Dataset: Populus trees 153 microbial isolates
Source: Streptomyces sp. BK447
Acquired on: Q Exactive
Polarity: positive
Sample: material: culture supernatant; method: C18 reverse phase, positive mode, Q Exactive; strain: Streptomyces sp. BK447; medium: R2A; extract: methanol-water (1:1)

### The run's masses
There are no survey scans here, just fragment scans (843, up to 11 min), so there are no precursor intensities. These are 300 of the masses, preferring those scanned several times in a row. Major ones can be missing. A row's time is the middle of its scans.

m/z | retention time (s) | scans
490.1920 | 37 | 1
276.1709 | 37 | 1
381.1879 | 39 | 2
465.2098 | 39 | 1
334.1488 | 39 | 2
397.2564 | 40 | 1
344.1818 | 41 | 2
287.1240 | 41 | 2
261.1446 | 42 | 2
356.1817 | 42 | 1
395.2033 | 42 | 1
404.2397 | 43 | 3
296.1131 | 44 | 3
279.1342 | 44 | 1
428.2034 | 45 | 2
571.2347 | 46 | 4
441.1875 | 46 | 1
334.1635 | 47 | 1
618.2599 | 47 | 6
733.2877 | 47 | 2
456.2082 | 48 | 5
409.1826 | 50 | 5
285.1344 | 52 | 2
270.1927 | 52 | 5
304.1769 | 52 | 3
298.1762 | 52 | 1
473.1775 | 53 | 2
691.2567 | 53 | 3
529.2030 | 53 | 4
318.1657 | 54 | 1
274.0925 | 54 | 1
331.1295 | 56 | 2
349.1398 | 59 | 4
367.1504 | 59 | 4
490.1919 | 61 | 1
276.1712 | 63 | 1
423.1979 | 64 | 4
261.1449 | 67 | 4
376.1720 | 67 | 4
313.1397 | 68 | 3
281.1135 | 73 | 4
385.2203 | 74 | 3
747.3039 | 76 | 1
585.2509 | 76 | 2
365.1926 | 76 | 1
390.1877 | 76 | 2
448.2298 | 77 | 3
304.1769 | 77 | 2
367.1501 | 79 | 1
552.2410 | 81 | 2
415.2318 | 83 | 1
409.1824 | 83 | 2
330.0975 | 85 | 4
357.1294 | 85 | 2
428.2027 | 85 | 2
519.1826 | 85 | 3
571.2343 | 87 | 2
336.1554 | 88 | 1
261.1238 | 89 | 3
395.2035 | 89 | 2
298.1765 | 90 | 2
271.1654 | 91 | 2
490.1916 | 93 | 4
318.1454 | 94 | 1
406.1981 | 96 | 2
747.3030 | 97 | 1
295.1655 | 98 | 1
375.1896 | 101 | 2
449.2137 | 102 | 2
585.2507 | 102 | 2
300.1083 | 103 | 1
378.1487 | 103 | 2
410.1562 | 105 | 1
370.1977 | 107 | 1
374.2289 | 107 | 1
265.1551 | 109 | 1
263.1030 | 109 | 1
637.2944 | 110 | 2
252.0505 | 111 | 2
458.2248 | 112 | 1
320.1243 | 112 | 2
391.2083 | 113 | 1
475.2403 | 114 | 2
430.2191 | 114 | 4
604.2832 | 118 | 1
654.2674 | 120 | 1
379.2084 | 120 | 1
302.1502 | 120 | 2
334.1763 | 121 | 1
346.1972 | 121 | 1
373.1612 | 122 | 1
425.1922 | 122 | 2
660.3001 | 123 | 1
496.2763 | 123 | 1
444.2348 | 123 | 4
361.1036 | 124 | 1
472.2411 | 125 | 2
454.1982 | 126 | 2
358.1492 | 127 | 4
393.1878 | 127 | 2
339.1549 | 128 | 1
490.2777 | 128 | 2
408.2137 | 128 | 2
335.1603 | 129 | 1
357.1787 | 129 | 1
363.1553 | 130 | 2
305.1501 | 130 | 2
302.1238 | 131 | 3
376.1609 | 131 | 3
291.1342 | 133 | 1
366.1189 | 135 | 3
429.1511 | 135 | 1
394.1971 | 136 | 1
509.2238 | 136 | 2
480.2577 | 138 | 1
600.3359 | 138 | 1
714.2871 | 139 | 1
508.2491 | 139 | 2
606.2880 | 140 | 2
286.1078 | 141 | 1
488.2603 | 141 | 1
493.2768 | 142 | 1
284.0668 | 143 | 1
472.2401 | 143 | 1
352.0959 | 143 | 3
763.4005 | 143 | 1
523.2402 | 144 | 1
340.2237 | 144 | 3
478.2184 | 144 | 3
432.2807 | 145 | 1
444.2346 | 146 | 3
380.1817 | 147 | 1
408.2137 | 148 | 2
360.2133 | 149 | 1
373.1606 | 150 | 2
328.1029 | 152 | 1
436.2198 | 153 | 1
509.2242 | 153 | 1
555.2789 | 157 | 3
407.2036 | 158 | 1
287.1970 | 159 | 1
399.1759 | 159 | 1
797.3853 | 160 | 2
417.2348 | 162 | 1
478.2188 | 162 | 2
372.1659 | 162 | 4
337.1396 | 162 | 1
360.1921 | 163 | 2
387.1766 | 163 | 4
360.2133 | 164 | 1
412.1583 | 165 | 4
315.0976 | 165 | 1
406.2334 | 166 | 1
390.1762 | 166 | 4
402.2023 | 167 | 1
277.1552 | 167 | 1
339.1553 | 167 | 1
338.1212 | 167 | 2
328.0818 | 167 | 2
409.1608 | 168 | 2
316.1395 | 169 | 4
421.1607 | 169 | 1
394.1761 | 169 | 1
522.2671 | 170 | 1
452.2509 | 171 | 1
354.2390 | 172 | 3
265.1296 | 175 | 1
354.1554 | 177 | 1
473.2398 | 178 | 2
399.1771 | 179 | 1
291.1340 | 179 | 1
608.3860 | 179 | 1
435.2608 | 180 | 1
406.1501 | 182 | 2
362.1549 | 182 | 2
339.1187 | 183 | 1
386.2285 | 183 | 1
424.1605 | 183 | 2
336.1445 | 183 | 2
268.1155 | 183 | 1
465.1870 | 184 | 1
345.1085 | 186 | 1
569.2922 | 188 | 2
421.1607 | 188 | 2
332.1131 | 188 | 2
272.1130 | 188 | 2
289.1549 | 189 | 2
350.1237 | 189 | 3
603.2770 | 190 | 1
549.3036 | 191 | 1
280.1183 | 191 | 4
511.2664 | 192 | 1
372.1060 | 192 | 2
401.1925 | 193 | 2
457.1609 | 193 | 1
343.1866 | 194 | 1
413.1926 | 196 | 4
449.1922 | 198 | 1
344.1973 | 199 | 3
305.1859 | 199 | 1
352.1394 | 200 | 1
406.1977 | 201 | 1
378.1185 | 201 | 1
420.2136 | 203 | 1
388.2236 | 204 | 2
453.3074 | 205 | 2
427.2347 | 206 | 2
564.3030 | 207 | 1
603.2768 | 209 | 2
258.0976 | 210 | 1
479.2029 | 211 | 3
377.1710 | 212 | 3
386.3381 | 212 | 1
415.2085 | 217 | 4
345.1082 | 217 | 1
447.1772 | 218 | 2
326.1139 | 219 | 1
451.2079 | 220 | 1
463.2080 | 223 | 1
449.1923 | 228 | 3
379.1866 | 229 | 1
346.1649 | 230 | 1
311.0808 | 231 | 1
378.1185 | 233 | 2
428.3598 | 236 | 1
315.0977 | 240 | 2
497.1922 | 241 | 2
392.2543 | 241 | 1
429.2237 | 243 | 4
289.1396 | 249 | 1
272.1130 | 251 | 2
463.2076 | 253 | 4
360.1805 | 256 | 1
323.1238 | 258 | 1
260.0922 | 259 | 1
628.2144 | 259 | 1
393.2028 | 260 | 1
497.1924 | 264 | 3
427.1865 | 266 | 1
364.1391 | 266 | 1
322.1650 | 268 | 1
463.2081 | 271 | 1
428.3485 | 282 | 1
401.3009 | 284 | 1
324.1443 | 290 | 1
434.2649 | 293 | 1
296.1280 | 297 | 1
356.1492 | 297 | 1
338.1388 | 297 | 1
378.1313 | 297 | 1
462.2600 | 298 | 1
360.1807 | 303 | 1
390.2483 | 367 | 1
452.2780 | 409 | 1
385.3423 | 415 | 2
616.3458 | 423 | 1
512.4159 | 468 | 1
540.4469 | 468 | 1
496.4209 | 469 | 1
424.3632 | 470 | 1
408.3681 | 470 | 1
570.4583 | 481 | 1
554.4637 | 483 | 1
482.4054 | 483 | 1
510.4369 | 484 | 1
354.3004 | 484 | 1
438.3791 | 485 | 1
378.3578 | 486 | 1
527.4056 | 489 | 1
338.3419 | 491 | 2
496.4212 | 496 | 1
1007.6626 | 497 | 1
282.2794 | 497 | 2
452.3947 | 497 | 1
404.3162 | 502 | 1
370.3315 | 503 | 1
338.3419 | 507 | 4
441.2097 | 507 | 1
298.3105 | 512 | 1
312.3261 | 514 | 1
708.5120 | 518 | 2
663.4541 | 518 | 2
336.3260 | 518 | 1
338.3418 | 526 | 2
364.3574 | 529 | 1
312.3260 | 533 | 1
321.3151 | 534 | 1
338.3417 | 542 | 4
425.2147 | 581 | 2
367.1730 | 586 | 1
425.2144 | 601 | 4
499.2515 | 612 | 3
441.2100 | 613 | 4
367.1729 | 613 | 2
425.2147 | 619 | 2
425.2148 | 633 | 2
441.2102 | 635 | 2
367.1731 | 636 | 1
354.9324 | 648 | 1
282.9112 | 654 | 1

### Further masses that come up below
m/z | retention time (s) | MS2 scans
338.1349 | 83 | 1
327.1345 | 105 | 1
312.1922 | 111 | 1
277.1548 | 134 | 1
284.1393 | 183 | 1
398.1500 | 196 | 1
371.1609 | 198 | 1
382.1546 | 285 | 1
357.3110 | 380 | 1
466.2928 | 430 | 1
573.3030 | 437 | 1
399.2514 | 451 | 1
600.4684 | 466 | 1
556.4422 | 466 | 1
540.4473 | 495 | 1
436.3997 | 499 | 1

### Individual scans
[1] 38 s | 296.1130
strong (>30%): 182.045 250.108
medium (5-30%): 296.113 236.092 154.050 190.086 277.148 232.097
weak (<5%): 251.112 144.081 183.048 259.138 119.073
[M+H]+ of C14H17NO6; best candidate, uncertain: 2-[[(1R)-1-carboxy-2-phenylethyl]amino]pentanedioic acid, O=C(O)CCC(NC(Cc1ccccc1)C(=O)O)C(=O)O. Class: Carboxylic acids and derivatives.
Peak assignments: 296.113 precursor; 250.108 C13H16NO4+ (CH2O2 lost); 236.092 C12H14NO4+ (C2H4O2 lost); 232.097 C13H14NO3+ (CH2O2 + H2O lost); 190.086 C11H12NO2+; 182.045 C8H8NO4+; 154.050 C7H8NO3+; 144.081 C10H10N+
Candidates for C14H17NO6 [M+H]+, with the chance of each: 2-[[(1R)-1-carboxy-2-phenylethyl]amino]pentanedioic acid, O=C(O)CCC(NC(Cc1ccccc1)C(=O)O)C(=O)O: 56%; 2-[(1-carboxy-3-phenylpropyl)amino]butanedioic acid, O=C(O)CC(NC(CCc1ccccc1)C(=O)O)C(=O)O: 4%; not listed: 40%

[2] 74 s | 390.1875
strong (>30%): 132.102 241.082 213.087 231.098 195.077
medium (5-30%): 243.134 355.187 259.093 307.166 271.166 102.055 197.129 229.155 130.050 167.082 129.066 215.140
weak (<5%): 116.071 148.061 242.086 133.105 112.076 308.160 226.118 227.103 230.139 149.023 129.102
Tentatively Glu-Ile-Glu, CCC(C)C(NC(=O)C(N)CCC(=O)O)C(=O)NC(CCC(=O)O)C(=O)O or a related isomer (C16H27N3O8, [M+H]+).
Peak assignments: 271.166 C13H23N2O4+; 259.093 C10H15N2O6+; 243.134 C11H19N2O4+; 241.082 C10H13N2O5+; 231.098 C9H15N2O5+; 229.155 C11H21N2O3+; 215.140 C10H19N2O3+; 213.087 C9H13N2O4+; 197.129 C10H17N2O2+; 195.077 C9H11N2O3+; 167.082 C8H11N2O2+; 148.061 C5H10NO4+; 132.102 C6H14NO2+; 130.050 C5H8NO3+; 129.066 C5H9N2O2+; 116.071 C5H10NO2+; 102.055 C4H8NO2+

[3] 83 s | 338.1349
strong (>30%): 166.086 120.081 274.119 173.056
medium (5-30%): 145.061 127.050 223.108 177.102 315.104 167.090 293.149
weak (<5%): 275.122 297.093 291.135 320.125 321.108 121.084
Tentatively Asp-Gly-Phe, NC(CC(=O)O)C(=O)NCC(=O)NC(Cc1ccccc1)C(=O)O or a related isomer (C15H19N3O6, [M+H]+).
Peak assignments: 274.119 C14H16N3O3+ (CH2O2 + H2O lost); 223.108 C11H15N2O3+; 177.102 C10H13N2O+; 173.056 C6H9N2O4+; 166.086 C9H12NO2+; 145.061 C5H9N2O3+; 127.050 C5H7N2O2+

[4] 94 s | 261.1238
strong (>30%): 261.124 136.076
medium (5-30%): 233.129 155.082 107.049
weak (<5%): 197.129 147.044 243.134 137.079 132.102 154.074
[M+H]+ of C14H16N2O3. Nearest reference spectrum cyclo(tyrosyl-prolyl), O=C1C(Cc2ccc(O)cc2)N=C(O)C2CCCN12; the fit is partial, so an isomer is as likely.
Peak assignments: 261.124 precursor; 233.129 C13H17N2O2+ (CO lost); 155.082 C7H11N2O2+; 147.044 C9H7O2+; 136.076 C8H10NO+; 107.049 C7H7O+

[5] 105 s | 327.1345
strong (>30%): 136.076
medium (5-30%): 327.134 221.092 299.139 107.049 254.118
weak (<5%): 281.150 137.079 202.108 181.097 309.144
Tentatively O=C1NC(Cc2ccc(O)cc2)C(=O)NC1Cc1ccc(O)cc1 or a related isomer (C18H18N2O4, [M+H]+).
Peak assignments: 327.134 precursor; 299.139 C17H19N2O3+ (CO lost); 254.118 C16H16NO2+ (C2H3NO2 lost); 221.092 C11H13N2O3+; 136.076 C8H10NO+; 107.049 C7H7O+

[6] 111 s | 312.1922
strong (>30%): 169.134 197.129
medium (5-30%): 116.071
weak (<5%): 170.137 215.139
Tentatively Pro-Val-Pro, CC(C)C(NC(=O)C1CCCN1)C(=O)N1CCCC1C(=O)O or a related isomer (C15H25N3O4, [M+H]+).
Peak assignments: 197.129 C10H17N2O2+; 169.134 C9H17N2O+; 116.071 C5H10NO2+
Candidates for C15H25N3O4 [M+H]+, with the chance of each: Pro-Val-Pro, CC(C)C(NC(=O)C1CCCN1)C(=O)N1CCCC1C(=O)O: 30%; Val-pro-pro, CC(C)C(N)C(=O)N1CCCC1C(=O)N1CCCC1C(=O)O: 11%; not listed: 59%

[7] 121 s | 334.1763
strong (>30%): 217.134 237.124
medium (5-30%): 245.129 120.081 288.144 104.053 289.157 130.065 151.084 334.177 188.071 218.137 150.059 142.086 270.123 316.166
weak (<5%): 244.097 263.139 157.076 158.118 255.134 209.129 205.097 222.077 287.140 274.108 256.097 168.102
Tentatively Pro-Phe-Ala, CC(NC(=O)C(Cc1ccccc1)NC(=O)C1CCCN1)C(=O)O or a related isomer (C17H23N3O4, [M+H]+). Class: Polypeptides.
Peak assignments: 334.177 precursor; 316.166 C17H22N3O3+ (H2O lost); 270.123 C15H16N3O2+; 263.139 C14H19N2O3+ (C3H5NO lost); 255.134 C12H19N2O4+ (C5H5N lost); 245.129 C14H17N2O2+ (C3H7NO2 lost); 244.097 C14H14NO3+ (C3H10N2O lost); 237.124 C12H17N2O3+ (C5H7NO lost); 217.134 C13H17N2O+; 209.129 C11H17N2O2+; 188.071 C11H10NO2+; 158.118 C8H16NO2+; 157.076 C10H9N2+; 142.086 C7H12NO2+; 130.065 C9H8N+
Candidates for C17H23N3O4 [M+H]+, with the chance of each: Pro-Phe-Ala, CC(NC(=O)C(Cc1ccccc1)NC(=O)C1CCCN1)C(=O)O: 36%; not listed: 64%

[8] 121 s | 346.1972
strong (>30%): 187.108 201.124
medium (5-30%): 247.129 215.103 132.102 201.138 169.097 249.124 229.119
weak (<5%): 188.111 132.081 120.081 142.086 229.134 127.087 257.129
Tentatively Ile-Asp-Val, CCC(C)C(N)C(=O)NC(CC(=O)O)C(=O)NC(C(=O)O)C(C)C or a related isomer (C15H27N3O6, [M+H]+).
Peak assignments: 249.124 C13H17N2O3+; 247.129 C10H19N2O5+ (C5H9NO lost); 229.119 C10H17N2O4+; 215.103 C9H15N2O4+; 201.138 C13H17N2+; 201.124 C9H17N2O3+; 187.108 C8H15N2O3+; 169.097 C8H13N2O2+; 132.102 C6H14NO2+; 132.081 C9H10N+

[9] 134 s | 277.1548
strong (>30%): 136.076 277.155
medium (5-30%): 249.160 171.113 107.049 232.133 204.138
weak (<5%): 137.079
C15H20N2O3, [M+H]+: Cyclo(Tyr-Leu) or an isomer (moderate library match). CC(C)CC1NC(=O)C(Cc2ccc(O)cc2)NC1=O.
Peak assignments: 277.155 precursor; 249.160 C14H21N2O2+ (CO lost); 232.133 C14H18NO2+ (CH3NO lost); 171.113 C8H15N2O2+; 136.076 C8H10NO+; 107.049 C7H7O+

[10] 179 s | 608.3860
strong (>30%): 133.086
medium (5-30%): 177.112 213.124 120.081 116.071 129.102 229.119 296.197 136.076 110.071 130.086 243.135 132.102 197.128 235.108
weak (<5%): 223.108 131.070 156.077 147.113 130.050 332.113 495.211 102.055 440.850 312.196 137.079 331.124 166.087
[M+NH4]+ of C26H54O14, probably HO-PEG13-OH, OCCOCCOCCOCCOCCOCCOCCOCCOCCOCCOCCOCCOCCO. A better scan would help confirm this.
Peak assignments: 331.124 C11H23O11+; 312.196 C20H26NO2+; 177.112 C8H17O4+ (piece *CCOCCOCCOCCO); 166.087 C9H12NO2+; 133.086 C6H13O3+ (piece *CCOCCOCCO); 131.070 C6H11O3+
Candidates for C26H54O14 [M+NH4]+, with the chance of each: HO-PEG13-OH, OCCOCCOCCOCCOCCOCCOCCOCCOCCOCCOCCOCCOCCO: 78%; not listed: 22%

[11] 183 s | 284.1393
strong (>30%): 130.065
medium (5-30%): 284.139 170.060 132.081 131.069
Neutral formula C16H17N3O2 ([M+H]+); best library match cyclo(L-Trp-L-Pro), SMILES O=C1NC(Cc2c[nH]c3ccccc23)C(=O)N2CCCC12.
Peak assignments: 284.139 precursor; 170.060 C11H8NO+; 132.081 C9H10N+ (piece *Cc1c[nH]c2ccccc12); 130.065 C9H8N+ indolylmethyl (quinolinium)

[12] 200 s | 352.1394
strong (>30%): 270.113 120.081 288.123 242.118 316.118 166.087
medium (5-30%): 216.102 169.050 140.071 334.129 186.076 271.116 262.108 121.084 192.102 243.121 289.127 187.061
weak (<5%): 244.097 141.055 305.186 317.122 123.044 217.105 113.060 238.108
Tentatively O=C(O)CCC(CCC(=O)NC(Cc1ccccc1)C(=O)O)C(=O)O or a related isomer (C17H21NO7, [M+H]+).
Peak assignments: 334.129 C17H20NO6+ (H2O lost); 316.118 C17H18NO5+ (2 H2O lost); 288.123 C16H18NO4+ (CH2O2 + H2O lost); 270.113 C16H16NO3+; 262.108 C14H16NO4+ (C3H6O3 lost); 244.097 C14H14NO3+; 242.118 C15H16NO2+; 216.102 C13H14NO2+; 192.102 C11H14NO2+; 187.061 C8H11O5+; 186.076 C8H12NO4+; 169.050 C8H9O4+; 166.087 C9H12NO2+; 140.071 C7H10NO2+

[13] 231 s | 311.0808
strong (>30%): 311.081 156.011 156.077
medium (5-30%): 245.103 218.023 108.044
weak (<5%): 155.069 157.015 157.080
Neutral formula C12H14N4O4S ([M+H]+); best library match Sulfadimethoxine, SMILES COc1cc(NS(=O)(=O)c2ccc(N)cc2)nc(OC)n1.
Peak assignments: 311.081 precursor; 245.103 C12H13N4O2+ (H2O2S lost); 218.023 C6H8N3O4S+ (piece *S(=O)(=O)Nc1cc(OC)nc(OC)n1); 156.077 C6H10N3O2+ (piece *Nc1cc(OC)nc(OC)n1); 156.011 C6H6NO2S+ (piece *S(=O)(=O)c1ccc(N)cc1); 108.044 C6H6NO+

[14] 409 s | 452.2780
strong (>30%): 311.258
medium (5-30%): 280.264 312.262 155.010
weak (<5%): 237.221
Lipid: LPE 16:1 (C21H42NO7P, [M+H]+). Double-bond position and branching are not determined.
Peak assignments: 311.258 C19H35O3+; 280.264 C18H34NO+; 155.010 C3H8O5P+

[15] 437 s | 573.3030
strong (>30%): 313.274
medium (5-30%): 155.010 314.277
Likely the lipid LPI 16:0 (C25H49O12P, [M+H]+).
Peak assignments: 313.274 C19H37O3+; 155.010 C3H8O5P+

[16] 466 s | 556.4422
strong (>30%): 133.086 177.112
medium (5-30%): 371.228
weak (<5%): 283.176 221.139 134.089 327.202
Tentatively Octaethylene glycol monododecyl ether, CCCCCCCCCCCCOCCOCCOCCOCCOCCOCCOCCOCCO or a related isomer (C28H58O9, [M+NH4]+).
Peak assignments: 371.228 C16H35O9+; 283.176 C12H27O7+; 221.139 C10H21O5+; 177.112 C8H17O4+; 133.086 C6H13O3+

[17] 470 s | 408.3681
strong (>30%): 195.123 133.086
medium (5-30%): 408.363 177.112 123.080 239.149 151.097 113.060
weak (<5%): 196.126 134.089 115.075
Tentatively 2-[2-[2-(2-tetradecoxyethoxy)ethoxy]ethoxy]ethanol, CCCCCCCCCCCCCCOCCOCCOCCOCCO or a related isomer (C22H46O5, [M+NH4]+).
Peak assignments: 195.123 C8H19O5+; 151.097 C6H15O4+; 123.080 C8H11O+; 113.060 C6H9O2+

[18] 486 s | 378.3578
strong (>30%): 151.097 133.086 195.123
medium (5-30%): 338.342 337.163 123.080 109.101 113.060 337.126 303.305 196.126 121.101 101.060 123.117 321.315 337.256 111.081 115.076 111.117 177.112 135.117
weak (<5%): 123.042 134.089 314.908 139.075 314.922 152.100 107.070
Tentatively 2-[2-(2-pentadecoxyethoxy)ethoxy]ethanol, CCCCCCCCCCCCCCCOCCOCCOCCO or a related isomer (C21H44O4, [M+NH4]+).
Peak assignments: 151.097 C6H15O4+; 135.117 C10H15+; 123.117 C9H15+; 123.080 C8H11O+; 121.101 C9H13+; 115.076 C6H11O2+; 113.060 C6H9O2+; 111.117 C8H15+; 111.081 C7H11O+; 109.101 C8H13+; 101.060 C5H9O2+

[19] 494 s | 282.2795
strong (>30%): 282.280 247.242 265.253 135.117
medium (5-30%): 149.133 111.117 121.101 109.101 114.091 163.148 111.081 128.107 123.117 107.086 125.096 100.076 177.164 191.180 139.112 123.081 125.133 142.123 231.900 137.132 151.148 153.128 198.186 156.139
Tentatively the lipid FA 18:1 amide (C18H35NO, [M+H]+).
Peak assignments: 282.280 precursor; 265.253 C18H33O+ (NH3 lost); 247.242 C18H31+ (H2O + NH3 lost); 198.186 C12H24NO+ (C6H12 lost); 156.139 C9H18NO+; 153.128 C10H17O+; 151.148 C11H19+; 149.133 C11H17+; 142.123 C8H16NO+; 139.112 C9H15O+; 137.132 C10H17+; 135.117 C10H15+; 128.107 C7H14NO+; 125.133 C9H17+; 125.096 C8H13O+; 123.117 C9H15+; 123.081 C8H11O+; 121.101 C9H13+; 114.091 C6H12NO+; 111.117 C8H15+; 111.081 C7H11O+; 109.101 C8H13+; 107.086 C8H11+; 100.076 C5H10NO+

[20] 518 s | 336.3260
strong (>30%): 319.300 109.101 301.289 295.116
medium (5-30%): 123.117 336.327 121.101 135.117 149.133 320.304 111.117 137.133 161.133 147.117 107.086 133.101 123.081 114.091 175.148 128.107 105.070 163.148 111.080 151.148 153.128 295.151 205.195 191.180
Likely the lipid FA 22:2 amide (C22H41NO, [M+H]+).
Peak assignments: 336.327 precursor; 319.300 C22H39O+ (NH3 lost); 301.289 C22H37+ (H2O + NH3 lost); 205.195 C15H25+; 191.180 C14H23+; 175.148 C13H19+; 163.148 C12H19+; 161.133 C12H17+; 153.128 C10H17O+; 151.148 C11H19+; 149.133 C11H17+; 147.117 C11H15+; 137.133 C10H17+; 135.117 C10H15+; 133.101 C10H13+; 128.107 C7H14NO+; 123.117 C9H15+; 123.081 C8H11O+; 121.101 C9H13+; 114.091 C6H12NO+; 111.117 C8H15+; 111.080 C7H11O+; 109.101 C8H13+; 107.086 C8H11+; 105.070 C8H9+

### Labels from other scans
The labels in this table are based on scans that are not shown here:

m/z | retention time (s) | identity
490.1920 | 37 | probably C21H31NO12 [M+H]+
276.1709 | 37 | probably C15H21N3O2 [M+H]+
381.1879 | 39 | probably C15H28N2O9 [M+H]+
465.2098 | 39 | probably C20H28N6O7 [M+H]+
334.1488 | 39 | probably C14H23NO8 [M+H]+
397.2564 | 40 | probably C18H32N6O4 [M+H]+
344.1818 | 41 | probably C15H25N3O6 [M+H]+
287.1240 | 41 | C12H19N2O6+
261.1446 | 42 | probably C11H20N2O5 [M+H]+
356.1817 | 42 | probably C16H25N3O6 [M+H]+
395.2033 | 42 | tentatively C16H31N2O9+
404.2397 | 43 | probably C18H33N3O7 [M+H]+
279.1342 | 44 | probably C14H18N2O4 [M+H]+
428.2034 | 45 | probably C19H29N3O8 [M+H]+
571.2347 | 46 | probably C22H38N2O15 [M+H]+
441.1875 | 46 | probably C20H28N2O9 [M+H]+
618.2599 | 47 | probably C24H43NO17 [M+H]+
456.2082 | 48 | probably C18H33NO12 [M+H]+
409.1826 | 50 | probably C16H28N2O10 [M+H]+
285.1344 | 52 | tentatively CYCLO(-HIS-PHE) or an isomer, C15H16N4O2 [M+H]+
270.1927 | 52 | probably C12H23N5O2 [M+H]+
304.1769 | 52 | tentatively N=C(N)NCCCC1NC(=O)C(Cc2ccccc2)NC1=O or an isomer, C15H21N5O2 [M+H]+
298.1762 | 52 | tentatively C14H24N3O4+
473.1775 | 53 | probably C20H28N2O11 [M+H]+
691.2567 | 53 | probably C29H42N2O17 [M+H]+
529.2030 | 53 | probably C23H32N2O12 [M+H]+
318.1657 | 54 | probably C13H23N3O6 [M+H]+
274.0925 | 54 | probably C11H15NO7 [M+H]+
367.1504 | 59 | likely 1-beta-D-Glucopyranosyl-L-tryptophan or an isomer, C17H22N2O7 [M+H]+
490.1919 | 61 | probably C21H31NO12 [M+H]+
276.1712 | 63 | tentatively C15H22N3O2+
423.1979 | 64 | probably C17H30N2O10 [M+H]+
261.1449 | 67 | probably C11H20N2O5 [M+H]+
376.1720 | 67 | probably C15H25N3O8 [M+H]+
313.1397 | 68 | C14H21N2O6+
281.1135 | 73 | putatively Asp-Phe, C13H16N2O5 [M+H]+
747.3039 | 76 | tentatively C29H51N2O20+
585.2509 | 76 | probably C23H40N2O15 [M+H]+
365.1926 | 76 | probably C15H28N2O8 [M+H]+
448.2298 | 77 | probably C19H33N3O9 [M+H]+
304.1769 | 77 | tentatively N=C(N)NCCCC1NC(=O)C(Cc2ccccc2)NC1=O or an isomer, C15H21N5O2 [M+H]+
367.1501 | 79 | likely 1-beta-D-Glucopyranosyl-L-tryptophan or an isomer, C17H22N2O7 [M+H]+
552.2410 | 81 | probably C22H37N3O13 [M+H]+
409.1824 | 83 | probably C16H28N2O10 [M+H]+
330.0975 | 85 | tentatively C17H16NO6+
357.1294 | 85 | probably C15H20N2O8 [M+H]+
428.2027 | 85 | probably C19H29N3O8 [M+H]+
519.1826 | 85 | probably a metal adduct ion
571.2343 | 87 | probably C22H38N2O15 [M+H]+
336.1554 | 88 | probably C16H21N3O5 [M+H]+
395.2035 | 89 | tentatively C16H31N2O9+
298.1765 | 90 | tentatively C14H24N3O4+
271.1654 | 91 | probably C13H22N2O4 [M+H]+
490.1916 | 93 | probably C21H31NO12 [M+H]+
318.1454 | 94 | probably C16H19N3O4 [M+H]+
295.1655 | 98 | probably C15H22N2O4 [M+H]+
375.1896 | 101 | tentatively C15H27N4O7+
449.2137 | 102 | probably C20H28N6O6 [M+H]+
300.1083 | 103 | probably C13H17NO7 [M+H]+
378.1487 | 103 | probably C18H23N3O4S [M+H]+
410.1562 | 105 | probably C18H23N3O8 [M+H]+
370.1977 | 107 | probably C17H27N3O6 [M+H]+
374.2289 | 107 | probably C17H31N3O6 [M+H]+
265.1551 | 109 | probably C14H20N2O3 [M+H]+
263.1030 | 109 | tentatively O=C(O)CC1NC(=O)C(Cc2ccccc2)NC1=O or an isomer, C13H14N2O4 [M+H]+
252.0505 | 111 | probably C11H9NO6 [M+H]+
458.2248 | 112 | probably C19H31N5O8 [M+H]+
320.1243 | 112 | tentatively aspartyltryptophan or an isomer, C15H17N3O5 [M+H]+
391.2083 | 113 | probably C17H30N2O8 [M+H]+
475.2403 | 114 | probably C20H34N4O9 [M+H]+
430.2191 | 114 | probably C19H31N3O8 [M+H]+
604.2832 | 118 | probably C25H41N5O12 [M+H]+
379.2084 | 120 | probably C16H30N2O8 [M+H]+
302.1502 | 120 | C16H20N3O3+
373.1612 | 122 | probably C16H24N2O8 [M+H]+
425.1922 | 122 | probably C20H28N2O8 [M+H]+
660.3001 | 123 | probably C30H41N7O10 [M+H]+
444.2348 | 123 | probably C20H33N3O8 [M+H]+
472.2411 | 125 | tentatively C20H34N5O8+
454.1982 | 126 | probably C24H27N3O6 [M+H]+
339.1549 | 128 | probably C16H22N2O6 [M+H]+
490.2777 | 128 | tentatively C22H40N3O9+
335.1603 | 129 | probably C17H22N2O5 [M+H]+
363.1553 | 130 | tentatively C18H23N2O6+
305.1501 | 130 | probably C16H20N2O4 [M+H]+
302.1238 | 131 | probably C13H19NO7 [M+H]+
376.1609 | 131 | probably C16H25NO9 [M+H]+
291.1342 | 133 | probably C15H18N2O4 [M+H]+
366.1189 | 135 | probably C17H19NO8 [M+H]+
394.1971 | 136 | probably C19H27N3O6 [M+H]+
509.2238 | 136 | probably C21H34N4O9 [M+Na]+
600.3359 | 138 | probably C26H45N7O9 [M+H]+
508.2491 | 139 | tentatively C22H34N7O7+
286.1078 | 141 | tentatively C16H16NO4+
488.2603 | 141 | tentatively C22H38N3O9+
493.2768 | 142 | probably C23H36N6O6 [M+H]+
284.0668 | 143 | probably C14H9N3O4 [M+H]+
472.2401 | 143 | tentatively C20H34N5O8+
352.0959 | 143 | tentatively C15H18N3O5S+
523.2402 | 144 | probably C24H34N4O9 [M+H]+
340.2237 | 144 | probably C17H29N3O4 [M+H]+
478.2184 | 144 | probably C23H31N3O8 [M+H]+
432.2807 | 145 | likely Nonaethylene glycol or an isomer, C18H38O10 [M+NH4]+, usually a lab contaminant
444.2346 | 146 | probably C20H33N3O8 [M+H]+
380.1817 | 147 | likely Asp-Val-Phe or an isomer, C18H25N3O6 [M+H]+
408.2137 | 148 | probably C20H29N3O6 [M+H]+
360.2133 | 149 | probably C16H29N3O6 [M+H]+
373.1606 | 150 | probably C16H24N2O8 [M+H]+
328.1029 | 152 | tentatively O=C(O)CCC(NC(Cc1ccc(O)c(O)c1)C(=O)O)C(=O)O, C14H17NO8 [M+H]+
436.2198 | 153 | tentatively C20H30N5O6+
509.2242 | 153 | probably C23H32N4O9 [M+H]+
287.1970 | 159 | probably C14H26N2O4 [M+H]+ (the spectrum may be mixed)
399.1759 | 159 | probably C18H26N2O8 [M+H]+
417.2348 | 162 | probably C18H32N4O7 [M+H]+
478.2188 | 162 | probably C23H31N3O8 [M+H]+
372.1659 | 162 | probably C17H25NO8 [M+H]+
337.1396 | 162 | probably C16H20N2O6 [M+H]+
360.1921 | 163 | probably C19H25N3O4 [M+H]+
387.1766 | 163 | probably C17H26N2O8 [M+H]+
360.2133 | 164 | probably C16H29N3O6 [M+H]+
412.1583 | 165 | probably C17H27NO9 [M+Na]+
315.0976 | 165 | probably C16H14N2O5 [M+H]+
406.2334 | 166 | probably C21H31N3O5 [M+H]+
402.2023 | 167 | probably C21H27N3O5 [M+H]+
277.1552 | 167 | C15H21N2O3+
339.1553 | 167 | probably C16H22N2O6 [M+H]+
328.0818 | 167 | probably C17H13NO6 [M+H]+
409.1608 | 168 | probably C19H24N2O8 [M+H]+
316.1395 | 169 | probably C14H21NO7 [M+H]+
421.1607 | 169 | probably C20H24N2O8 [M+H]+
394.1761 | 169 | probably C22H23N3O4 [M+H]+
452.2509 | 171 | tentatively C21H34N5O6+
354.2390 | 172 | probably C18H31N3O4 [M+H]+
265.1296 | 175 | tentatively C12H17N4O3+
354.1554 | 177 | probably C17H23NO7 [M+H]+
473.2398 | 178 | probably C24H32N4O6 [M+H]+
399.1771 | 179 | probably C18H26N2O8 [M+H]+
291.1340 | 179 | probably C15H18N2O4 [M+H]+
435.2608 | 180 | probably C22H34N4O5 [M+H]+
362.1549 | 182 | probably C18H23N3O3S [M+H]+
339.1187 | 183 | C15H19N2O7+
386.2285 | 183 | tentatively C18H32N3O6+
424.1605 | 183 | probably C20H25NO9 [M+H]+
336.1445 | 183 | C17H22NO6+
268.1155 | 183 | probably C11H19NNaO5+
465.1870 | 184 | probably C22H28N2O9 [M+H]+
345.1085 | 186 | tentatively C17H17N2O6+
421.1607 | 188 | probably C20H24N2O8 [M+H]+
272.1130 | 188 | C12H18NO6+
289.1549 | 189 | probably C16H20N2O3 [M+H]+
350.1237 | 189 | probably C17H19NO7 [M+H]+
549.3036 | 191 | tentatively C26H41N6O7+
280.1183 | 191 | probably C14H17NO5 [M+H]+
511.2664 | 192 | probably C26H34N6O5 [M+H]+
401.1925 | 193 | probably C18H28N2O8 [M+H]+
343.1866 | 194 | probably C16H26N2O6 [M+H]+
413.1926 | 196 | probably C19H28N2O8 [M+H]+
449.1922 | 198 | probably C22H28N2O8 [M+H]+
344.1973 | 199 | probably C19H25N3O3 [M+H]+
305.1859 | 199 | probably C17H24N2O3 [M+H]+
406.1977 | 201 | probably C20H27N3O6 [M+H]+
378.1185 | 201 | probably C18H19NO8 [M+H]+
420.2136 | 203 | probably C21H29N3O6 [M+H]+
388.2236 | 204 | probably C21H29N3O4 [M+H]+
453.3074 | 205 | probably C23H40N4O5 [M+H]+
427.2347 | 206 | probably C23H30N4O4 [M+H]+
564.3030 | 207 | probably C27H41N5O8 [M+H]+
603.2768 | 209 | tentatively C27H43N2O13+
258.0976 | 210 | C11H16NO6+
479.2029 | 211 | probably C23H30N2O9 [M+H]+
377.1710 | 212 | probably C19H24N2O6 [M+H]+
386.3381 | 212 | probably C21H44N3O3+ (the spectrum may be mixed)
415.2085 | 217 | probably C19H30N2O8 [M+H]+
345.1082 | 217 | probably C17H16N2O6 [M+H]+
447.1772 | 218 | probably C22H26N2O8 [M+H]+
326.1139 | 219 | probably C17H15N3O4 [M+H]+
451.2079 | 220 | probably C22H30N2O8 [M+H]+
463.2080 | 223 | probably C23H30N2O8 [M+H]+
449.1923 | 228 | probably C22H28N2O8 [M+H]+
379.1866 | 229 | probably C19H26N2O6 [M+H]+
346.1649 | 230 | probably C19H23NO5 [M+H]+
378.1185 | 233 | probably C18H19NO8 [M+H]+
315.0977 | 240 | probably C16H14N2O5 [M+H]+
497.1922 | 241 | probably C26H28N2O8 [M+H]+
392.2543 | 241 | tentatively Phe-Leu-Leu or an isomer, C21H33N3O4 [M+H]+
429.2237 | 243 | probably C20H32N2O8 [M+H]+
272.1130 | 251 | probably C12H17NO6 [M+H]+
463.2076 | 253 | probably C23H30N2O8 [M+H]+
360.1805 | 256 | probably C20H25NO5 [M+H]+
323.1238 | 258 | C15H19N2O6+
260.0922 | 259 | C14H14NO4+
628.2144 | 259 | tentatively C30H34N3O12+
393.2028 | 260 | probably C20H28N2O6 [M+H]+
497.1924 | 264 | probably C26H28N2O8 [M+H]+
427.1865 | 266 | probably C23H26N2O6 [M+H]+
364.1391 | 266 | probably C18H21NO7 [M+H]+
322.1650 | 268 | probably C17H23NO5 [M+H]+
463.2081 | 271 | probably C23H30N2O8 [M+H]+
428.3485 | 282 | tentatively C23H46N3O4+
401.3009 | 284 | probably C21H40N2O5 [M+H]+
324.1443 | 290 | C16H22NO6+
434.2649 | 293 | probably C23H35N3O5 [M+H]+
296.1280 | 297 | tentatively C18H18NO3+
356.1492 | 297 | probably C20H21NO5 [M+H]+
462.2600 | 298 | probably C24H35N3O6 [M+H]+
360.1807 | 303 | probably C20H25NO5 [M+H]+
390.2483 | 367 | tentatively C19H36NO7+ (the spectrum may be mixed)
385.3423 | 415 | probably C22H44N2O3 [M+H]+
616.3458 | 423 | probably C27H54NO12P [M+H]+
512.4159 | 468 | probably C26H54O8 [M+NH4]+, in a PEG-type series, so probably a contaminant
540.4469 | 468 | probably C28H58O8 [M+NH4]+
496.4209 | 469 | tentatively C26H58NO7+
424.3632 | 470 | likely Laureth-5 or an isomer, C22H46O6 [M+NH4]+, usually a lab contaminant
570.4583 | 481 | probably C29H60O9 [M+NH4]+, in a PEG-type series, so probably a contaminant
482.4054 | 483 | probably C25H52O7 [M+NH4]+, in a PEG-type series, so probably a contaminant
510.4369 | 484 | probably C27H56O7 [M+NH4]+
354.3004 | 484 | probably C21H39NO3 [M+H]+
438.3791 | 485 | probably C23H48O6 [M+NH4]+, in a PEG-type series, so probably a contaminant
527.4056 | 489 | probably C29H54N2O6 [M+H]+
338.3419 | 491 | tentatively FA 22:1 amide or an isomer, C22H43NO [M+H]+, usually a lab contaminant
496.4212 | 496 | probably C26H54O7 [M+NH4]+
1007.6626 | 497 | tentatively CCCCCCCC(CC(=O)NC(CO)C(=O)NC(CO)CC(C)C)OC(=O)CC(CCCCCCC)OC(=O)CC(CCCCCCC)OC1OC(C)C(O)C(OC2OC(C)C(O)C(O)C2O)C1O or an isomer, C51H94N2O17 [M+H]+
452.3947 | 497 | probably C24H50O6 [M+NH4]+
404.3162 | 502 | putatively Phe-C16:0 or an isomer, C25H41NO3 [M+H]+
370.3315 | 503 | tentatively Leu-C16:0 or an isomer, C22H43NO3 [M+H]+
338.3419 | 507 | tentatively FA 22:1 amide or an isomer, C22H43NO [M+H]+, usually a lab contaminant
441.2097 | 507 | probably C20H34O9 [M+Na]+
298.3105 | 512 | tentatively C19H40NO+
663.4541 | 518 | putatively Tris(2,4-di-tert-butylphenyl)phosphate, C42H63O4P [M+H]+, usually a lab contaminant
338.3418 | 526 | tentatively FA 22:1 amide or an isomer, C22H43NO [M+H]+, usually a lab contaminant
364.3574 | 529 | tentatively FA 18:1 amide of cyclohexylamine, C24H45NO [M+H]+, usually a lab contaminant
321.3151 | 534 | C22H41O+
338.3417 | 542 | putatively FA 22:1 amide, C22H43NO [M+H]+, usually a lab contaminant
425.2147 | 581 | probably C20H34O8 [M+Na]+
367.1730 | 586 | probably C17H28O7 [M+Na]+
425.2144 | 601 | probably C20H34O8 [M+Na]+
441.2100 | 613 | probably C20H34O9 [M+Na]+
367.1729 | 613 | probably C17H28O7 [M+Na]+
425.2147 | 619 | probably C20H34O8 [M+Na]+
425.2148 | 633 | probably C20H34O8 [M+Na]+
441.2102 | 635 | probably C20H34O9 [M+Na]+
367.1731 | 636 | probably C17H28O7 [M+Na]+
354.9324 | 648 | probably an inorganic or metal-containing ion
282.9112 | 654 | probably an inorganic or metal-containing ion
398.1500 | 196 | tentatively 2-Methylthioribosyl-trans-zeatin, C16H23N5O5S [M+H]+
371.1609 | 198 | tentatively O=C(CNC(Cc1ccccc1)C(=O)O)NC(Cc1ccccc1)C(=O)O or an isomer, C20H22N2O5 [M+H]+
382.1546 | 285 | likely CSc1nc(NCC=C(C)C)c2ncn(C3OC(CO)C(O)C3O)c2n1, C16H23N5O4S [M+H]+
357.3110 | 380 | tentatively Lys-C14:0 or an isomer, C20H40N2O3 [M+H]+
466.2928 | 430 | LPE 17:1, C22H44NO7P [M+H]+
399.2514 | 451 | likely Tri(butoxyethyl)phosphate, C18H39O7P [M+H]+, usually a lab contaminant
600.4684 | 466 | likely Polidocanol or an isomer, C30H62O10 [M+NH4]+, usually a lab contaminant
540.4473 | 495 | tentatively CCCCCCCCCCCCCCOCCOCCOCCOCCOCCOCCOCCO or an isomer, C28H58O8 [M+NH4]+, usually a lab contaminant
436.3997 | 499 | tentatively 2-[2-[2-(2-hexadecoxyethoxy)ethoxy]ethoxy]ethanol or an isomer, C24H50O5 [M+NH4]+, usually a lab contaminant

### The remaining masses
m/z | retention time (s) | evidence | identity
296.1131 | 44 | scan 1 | tentatively 2-[[(1R)-1-carboxy-2-phenylethyl]amino]pentanedioic acid, C14H17NO6 [M+H]+
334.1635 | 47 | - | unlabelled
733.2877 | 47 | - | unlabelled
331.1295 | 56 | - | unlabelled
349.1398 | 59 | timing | probably [M+H-H2O]+ of the molecule that gives 367.1504 (likely 1-beta-D-Glucopyranosyl-L-tryptophan or an isomer)
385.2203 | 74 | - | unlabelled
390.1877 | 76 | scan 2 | tentatively Glu-Ile-Glu or an isomer, C16H27N3O8 [M+H]+
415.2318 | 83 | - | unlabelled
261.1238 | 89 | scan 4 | tentatively cyclo(tyrosyl-prolyl) or an isomer, C14H16N2O3 [M+H]+
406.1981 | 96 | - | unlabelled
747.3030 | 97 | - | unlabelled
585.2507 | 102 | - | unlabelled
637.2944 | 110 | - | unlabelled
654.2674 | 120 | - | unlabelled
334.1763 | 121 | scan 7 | tentatively Pro-Phe-Ala or an isomer, C17H23N3O4 [M+H]+
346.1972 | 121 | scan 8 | tentatively Ile-Asp-Val or an isomer, C15H27N3O6 [M+H]+
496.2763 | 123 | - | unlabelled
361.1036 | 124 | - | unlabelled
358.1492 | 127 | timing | probably [M+H-H2O]+ of the molecule that gives 376.1609 (C16H25NO9)
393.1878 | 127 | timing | probably [M+NH4]+ of the molecule that gives 376.1609 (C16H25NO9)
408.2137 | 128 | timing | probably [M+H-2H2O]+ of the molecule that gives 444.2348 (C20H33N3O8)
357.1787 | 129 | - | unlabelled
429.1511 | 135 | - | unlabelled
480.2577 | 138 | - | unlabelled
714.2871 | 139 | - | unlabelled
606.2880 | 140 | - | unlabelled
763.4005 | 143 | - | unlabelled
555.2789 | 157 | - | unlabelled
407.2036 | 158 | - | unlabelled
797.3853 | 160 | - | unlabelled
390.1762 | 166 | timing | probably [M+H]+ of the molecule that gives 412.1583 (C17H27NO9)
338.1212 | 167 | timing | probably [M+Na]+ of the molecule that gives 316.1395 (C14H21NO7)
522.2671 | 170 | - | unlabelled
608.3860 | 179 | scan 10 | likely HO-PEG13-OH, C26H54O14 [M+NH4]+, usually a lab contaminant
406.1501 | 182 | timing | probably [M+H-H2O]+ of the molecule that gives 424.1605 (C20H25NO9)
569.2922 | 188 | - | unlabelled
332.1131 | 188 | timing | probably [M+H-H2O]+ of the molecule that gives 350.1237 (C17H19NO7)
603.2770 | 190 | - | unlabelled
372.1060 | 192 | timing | probably [M+Na]+ of the molecule that gives 350.1237 (C17H19NO7)
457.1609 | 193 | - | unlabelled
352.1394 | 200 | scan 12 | tentatively O=C(O)CCC(CCC(=O)NC(Cc1ccccc1)C(=O)O)C(=O)O or an isomer, C17H21NO7 [M+H]+
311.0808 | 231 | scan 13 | putatively Sulfadimethoxine, C12H14N4O4S [M+H]+, often an added standard
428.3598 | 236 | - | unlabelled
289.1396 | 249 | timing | probably [M+NH4]+ of the molecule that gives 272.1130 (C12H17NO6)
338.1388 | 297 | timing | probably [M+H-H2O]+ of the molecule that gives 356.1492 (C20H21NO5)
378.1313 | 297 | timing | probably [M+Na]+ of the molecule that gives 356.1492 (C20H21NO5)
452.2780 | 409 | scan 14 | LPE 16:1, C21H42NO7P [M+H]+
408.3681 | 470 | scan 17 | tentatively 2-[2-[2-(2-tetradecoxyethoxy)ethoxy]ethoxy]ethanol or an isomer, C22H46O5 [M+NH4]+, usually a lab contaminant
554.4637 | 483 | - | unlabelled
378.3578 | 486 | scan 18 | tentatively 2-[2-(2-pentadecoxyethoxy)ethoxy]ethanol or an isomer, C21H44O4 [M+NH4]+, usually a lab contaminant
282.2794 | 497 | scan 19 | tentatively FA 18:1 amide, C18H35NO [M+H]+, usually a lab contaminant
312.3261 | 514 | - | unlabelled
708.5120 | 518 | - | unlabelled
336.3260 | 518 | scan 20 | likely FA 22:2 amide, C22H41NO [M+H]+, usually a lab contaminant
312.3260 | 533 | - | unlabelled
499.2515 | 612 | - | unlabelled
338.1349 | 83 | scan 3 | tentatively Asp-Gly-Phe or an isomer, C15H19N3O6 [M+H]+
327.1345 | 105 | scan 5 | tentatively O=C1NC(Cc2ccc(O)cc2)C(=O)NC1Cc1ccc(O)cc1 or an isomer, C18H18N2O4 [M+H]+
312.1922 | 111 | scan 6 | tentatively Pro-Val-Pro or an isomer, C15H25N3O4 [M+H]+
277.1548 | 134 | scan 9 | tentatively Cyclo(Tyr-Leu) or an isomer, C15H20N2O3 [M+H]+
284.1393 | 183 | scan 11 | putatively cyclo(L-Trp-L-Pro), C16H17N3O2 [M+H]+
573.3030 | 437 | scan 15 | likely LPI 16:0, C25H49O12P [M+H]+
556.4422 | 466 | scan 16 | tentatively Octaethylene glycol monododecyl ether or an isomer, C28H58O9 [M+NH4]+, usually a lab contaminant

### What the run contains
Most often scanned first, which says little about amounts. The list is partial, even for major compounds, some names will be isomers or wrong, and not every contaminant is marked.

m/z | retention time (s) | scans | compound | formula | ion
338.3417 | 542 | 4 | putatively FA 22:1 amide, usually a lab contaminant | C22H43NO | [M+H]+
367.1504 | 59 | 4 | likely 1-beta-D-Glucopyranosyl-L-tryptophan or an isomer | C17H22N2O7 | [M+H]+
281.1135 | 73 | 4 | putatively Asp-Phe | C13H16N2O5 | [M+H]+
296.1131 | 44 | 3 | tentatively 2-[[(1R)-1-carboxy-2-phenylethyl]amino]pentanedioic acid | C14H17NO6 | [M+H]+
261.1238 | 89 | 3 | tentatively cyclo(tyrosyl-prolyl) or an isomer | C14H16N2O3 | [M+H]+
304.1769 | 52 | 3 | tentatively N=C(N)NCCCC1NC(=O)C(Cc2ccccc2)NC1=O or an isomer | C15H21N5O2 | [M+H]+
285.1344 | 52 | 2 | tentatively CYCLO(-HIS-PHE) or an isomer | C15H16N4O2 | [M+H]+
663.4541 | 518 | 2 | putatively Tris(2,4-di-tert-butylphenyl)phosphate, usually a lab contaminant | C42H63O4P | [M+H]+
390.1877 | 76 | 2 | tentatively Glu-Ile-Glu or an isomer | C16H27N3O8 | [M+H]+
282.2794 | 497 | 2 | tentatively FA 18:1 amide, usually a lab contaminant | C18H35NO | [M+H]+
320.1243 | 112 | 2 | tentatively aspartyltryptophan or an isomer | C15H17N3O5 | [M+H]+
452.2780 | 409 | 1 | LPE 16:1 | C21H42NO7P | [M+H]+
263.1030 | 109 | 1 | tentatively O=C(O)CC1NC(=O)C(Cc2ccccc2)NC1=O or an isomer | C13H14N2O4 | [M+H]+
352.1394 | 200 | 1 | tentatively O=C(O)CCC(CCC(=O)NC(Cc1ccccc1)C(=O)O)C(=O)O or an isomer | C17H21NO7 | [M+H]+
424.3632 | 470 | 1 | likely Laureth-5 or an isomer, usually a lab contaminant | C22H46O6 | [M+NH4]+
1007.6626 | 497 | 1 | tentatively CCCCCCCC(CC(=O)NC(CO)C(=O)NC(CO)CC(C)C)OC(=O)CC(CCCCCCC)OC(=O)CC(CCCCCCC)OC1OC(C)C(O)C(OC2OC(C)C(O)C(O)C2O)C1O or an isomer | C51H94N2O17 | [M+H]+
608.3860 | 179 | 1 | likely HO-PEG13-OH, usually a lab contaminant | C26H54O14 | [M+NH4]+
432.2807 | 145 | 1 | likely Nonaethylene glycol or an isomer, usually a lab contaminant | C18H38O10 | [M+NH4]+
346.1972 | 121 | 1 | tentatively Ile-Asp-Val or an isomer | C15H27N3O6 | [M+H]+
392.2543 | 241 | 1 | tentatively Phe-Leu-Leu or an isomer | C21H33N3O4 | [M+H]+
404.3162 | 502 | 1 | putatively Phe-C16:0 or an isomer | C25H41NO3 | [M+H]+
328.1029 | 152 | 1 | tentatively O=C(O)CCC(NC(Cc1ccc(O)c(O)c1)C(=O)O)C(=O)O | C14H17NO8 | [M+H]+
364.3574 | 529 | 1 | tentatively FA 18:1 amide of cyclohexylamine, usually a lab contaminant | C24H45NO | [M+H]+
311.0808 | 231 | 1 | putatively Sulfadimethoxine, often an added standard | C12H14N4O4S | [M+H]+
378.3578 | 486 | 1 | tentatively 2-[2-(2-pentadecoxyethoxy)ethoxy]ethanol or an isomer, usually a lab contaminant | C21H44O4 | [M+NH4]+
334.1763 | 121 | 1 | tentatively Pro-Phe-Ala or an isomer | C17H23N3O4 | [M+H]+
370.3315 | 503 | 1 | tentatively Leu-C16:0 or an isomer | C22H43NO3 | [M+H]+
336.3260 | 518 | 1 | likely FA 22:2 amide, usually a lab contaminant | C22H41NO | [M+H]+
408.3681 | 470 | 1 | tentatively 2-[2-[2-(2-tetradecoxyethoxy)ethoxy]ethoxy]ethanol or an isomer, usually a lab contaminant | C22H46O5 | [M+NH4]+
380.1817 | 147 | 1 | likely Asp-Val-Phe or an isomer | C18H25N3O6 | [M+H]+
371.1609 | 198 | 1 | tentatively O=C(CNC(Cc1ccccc1)C(=O)O)NC(Cc1ccccc1)C(=O)O or an isomer | C20H22N2O5 | [M+H]+
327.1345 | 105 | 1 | tentatively O=C1NC(Cc2ccc(O)cc2)C(=O)NC1Cc1ccc(O)cc1 or an isomer | C18H18N2O4 | [M+H]+
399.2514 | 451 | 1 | likely Tri(butoxyethyl)phosphate, usually a lab contaminant | C18H39O7P | [M+H]+
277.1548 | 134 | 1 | tentatively Cyclo(Tyr-Leu) or an isomer | C15H20N2O3 | [M+H]+
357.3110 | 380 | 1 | tentatively Lys-C14:0 or an isomer | C20H40N2O3 | [M+H]+
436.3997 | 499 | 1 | tentatively 2-[2-[2-(2-hexadecoxyethoxy)ethoxy]ethoxy]ethanol or an isomer, usually a lab contaminant | C24H50O5 | [M+NH4]+
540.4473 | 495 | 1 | tentatively CCCCCCCCCCCCCCOCCOCCOCCOCCOCCOCCOCCO or an isomer, usually a lab contaminant | C28H58O8 | [M+NH4]+
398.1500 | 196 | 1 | tentatively 2-Methylthioribosyl-trans-zeatin | C16H23N5O5S | [M+H]+
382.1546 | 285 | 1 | likely CSc1nc(NCC=C(C)C)c2ncn(C3OC(CO)C(O)C3O)c2n1 | C16H23N5O4S | [M+H]+
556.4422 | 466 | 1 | tentatively Octaethylene glycol monododecyl ether or an isomer, usually a lab contaminant | C28H58O9 | [M+NH4]+
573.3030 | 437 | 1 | likely LPI 16:0 | C25H49O12P | [M+H]+
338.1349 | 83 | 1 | tentatively Asp-Gly-Phe or an isomer | C15H19N3O6 | [M+H]+
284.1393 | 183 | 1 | putatively cyclo(L-Trp-L-Pro) | C16H17N3O2 | [M+H]+
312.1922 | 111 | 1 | tentatively Pro-Val-Pro or an isomer | C15H25N3O4 | [M+H]+
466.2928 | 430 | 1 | LPE 17:1 | C22H44NO7P | [M+H]+
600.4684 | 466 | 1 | likely Polidocanol or an isomer, usually a lab contaminant | C30H62O10 | [M+NH4]+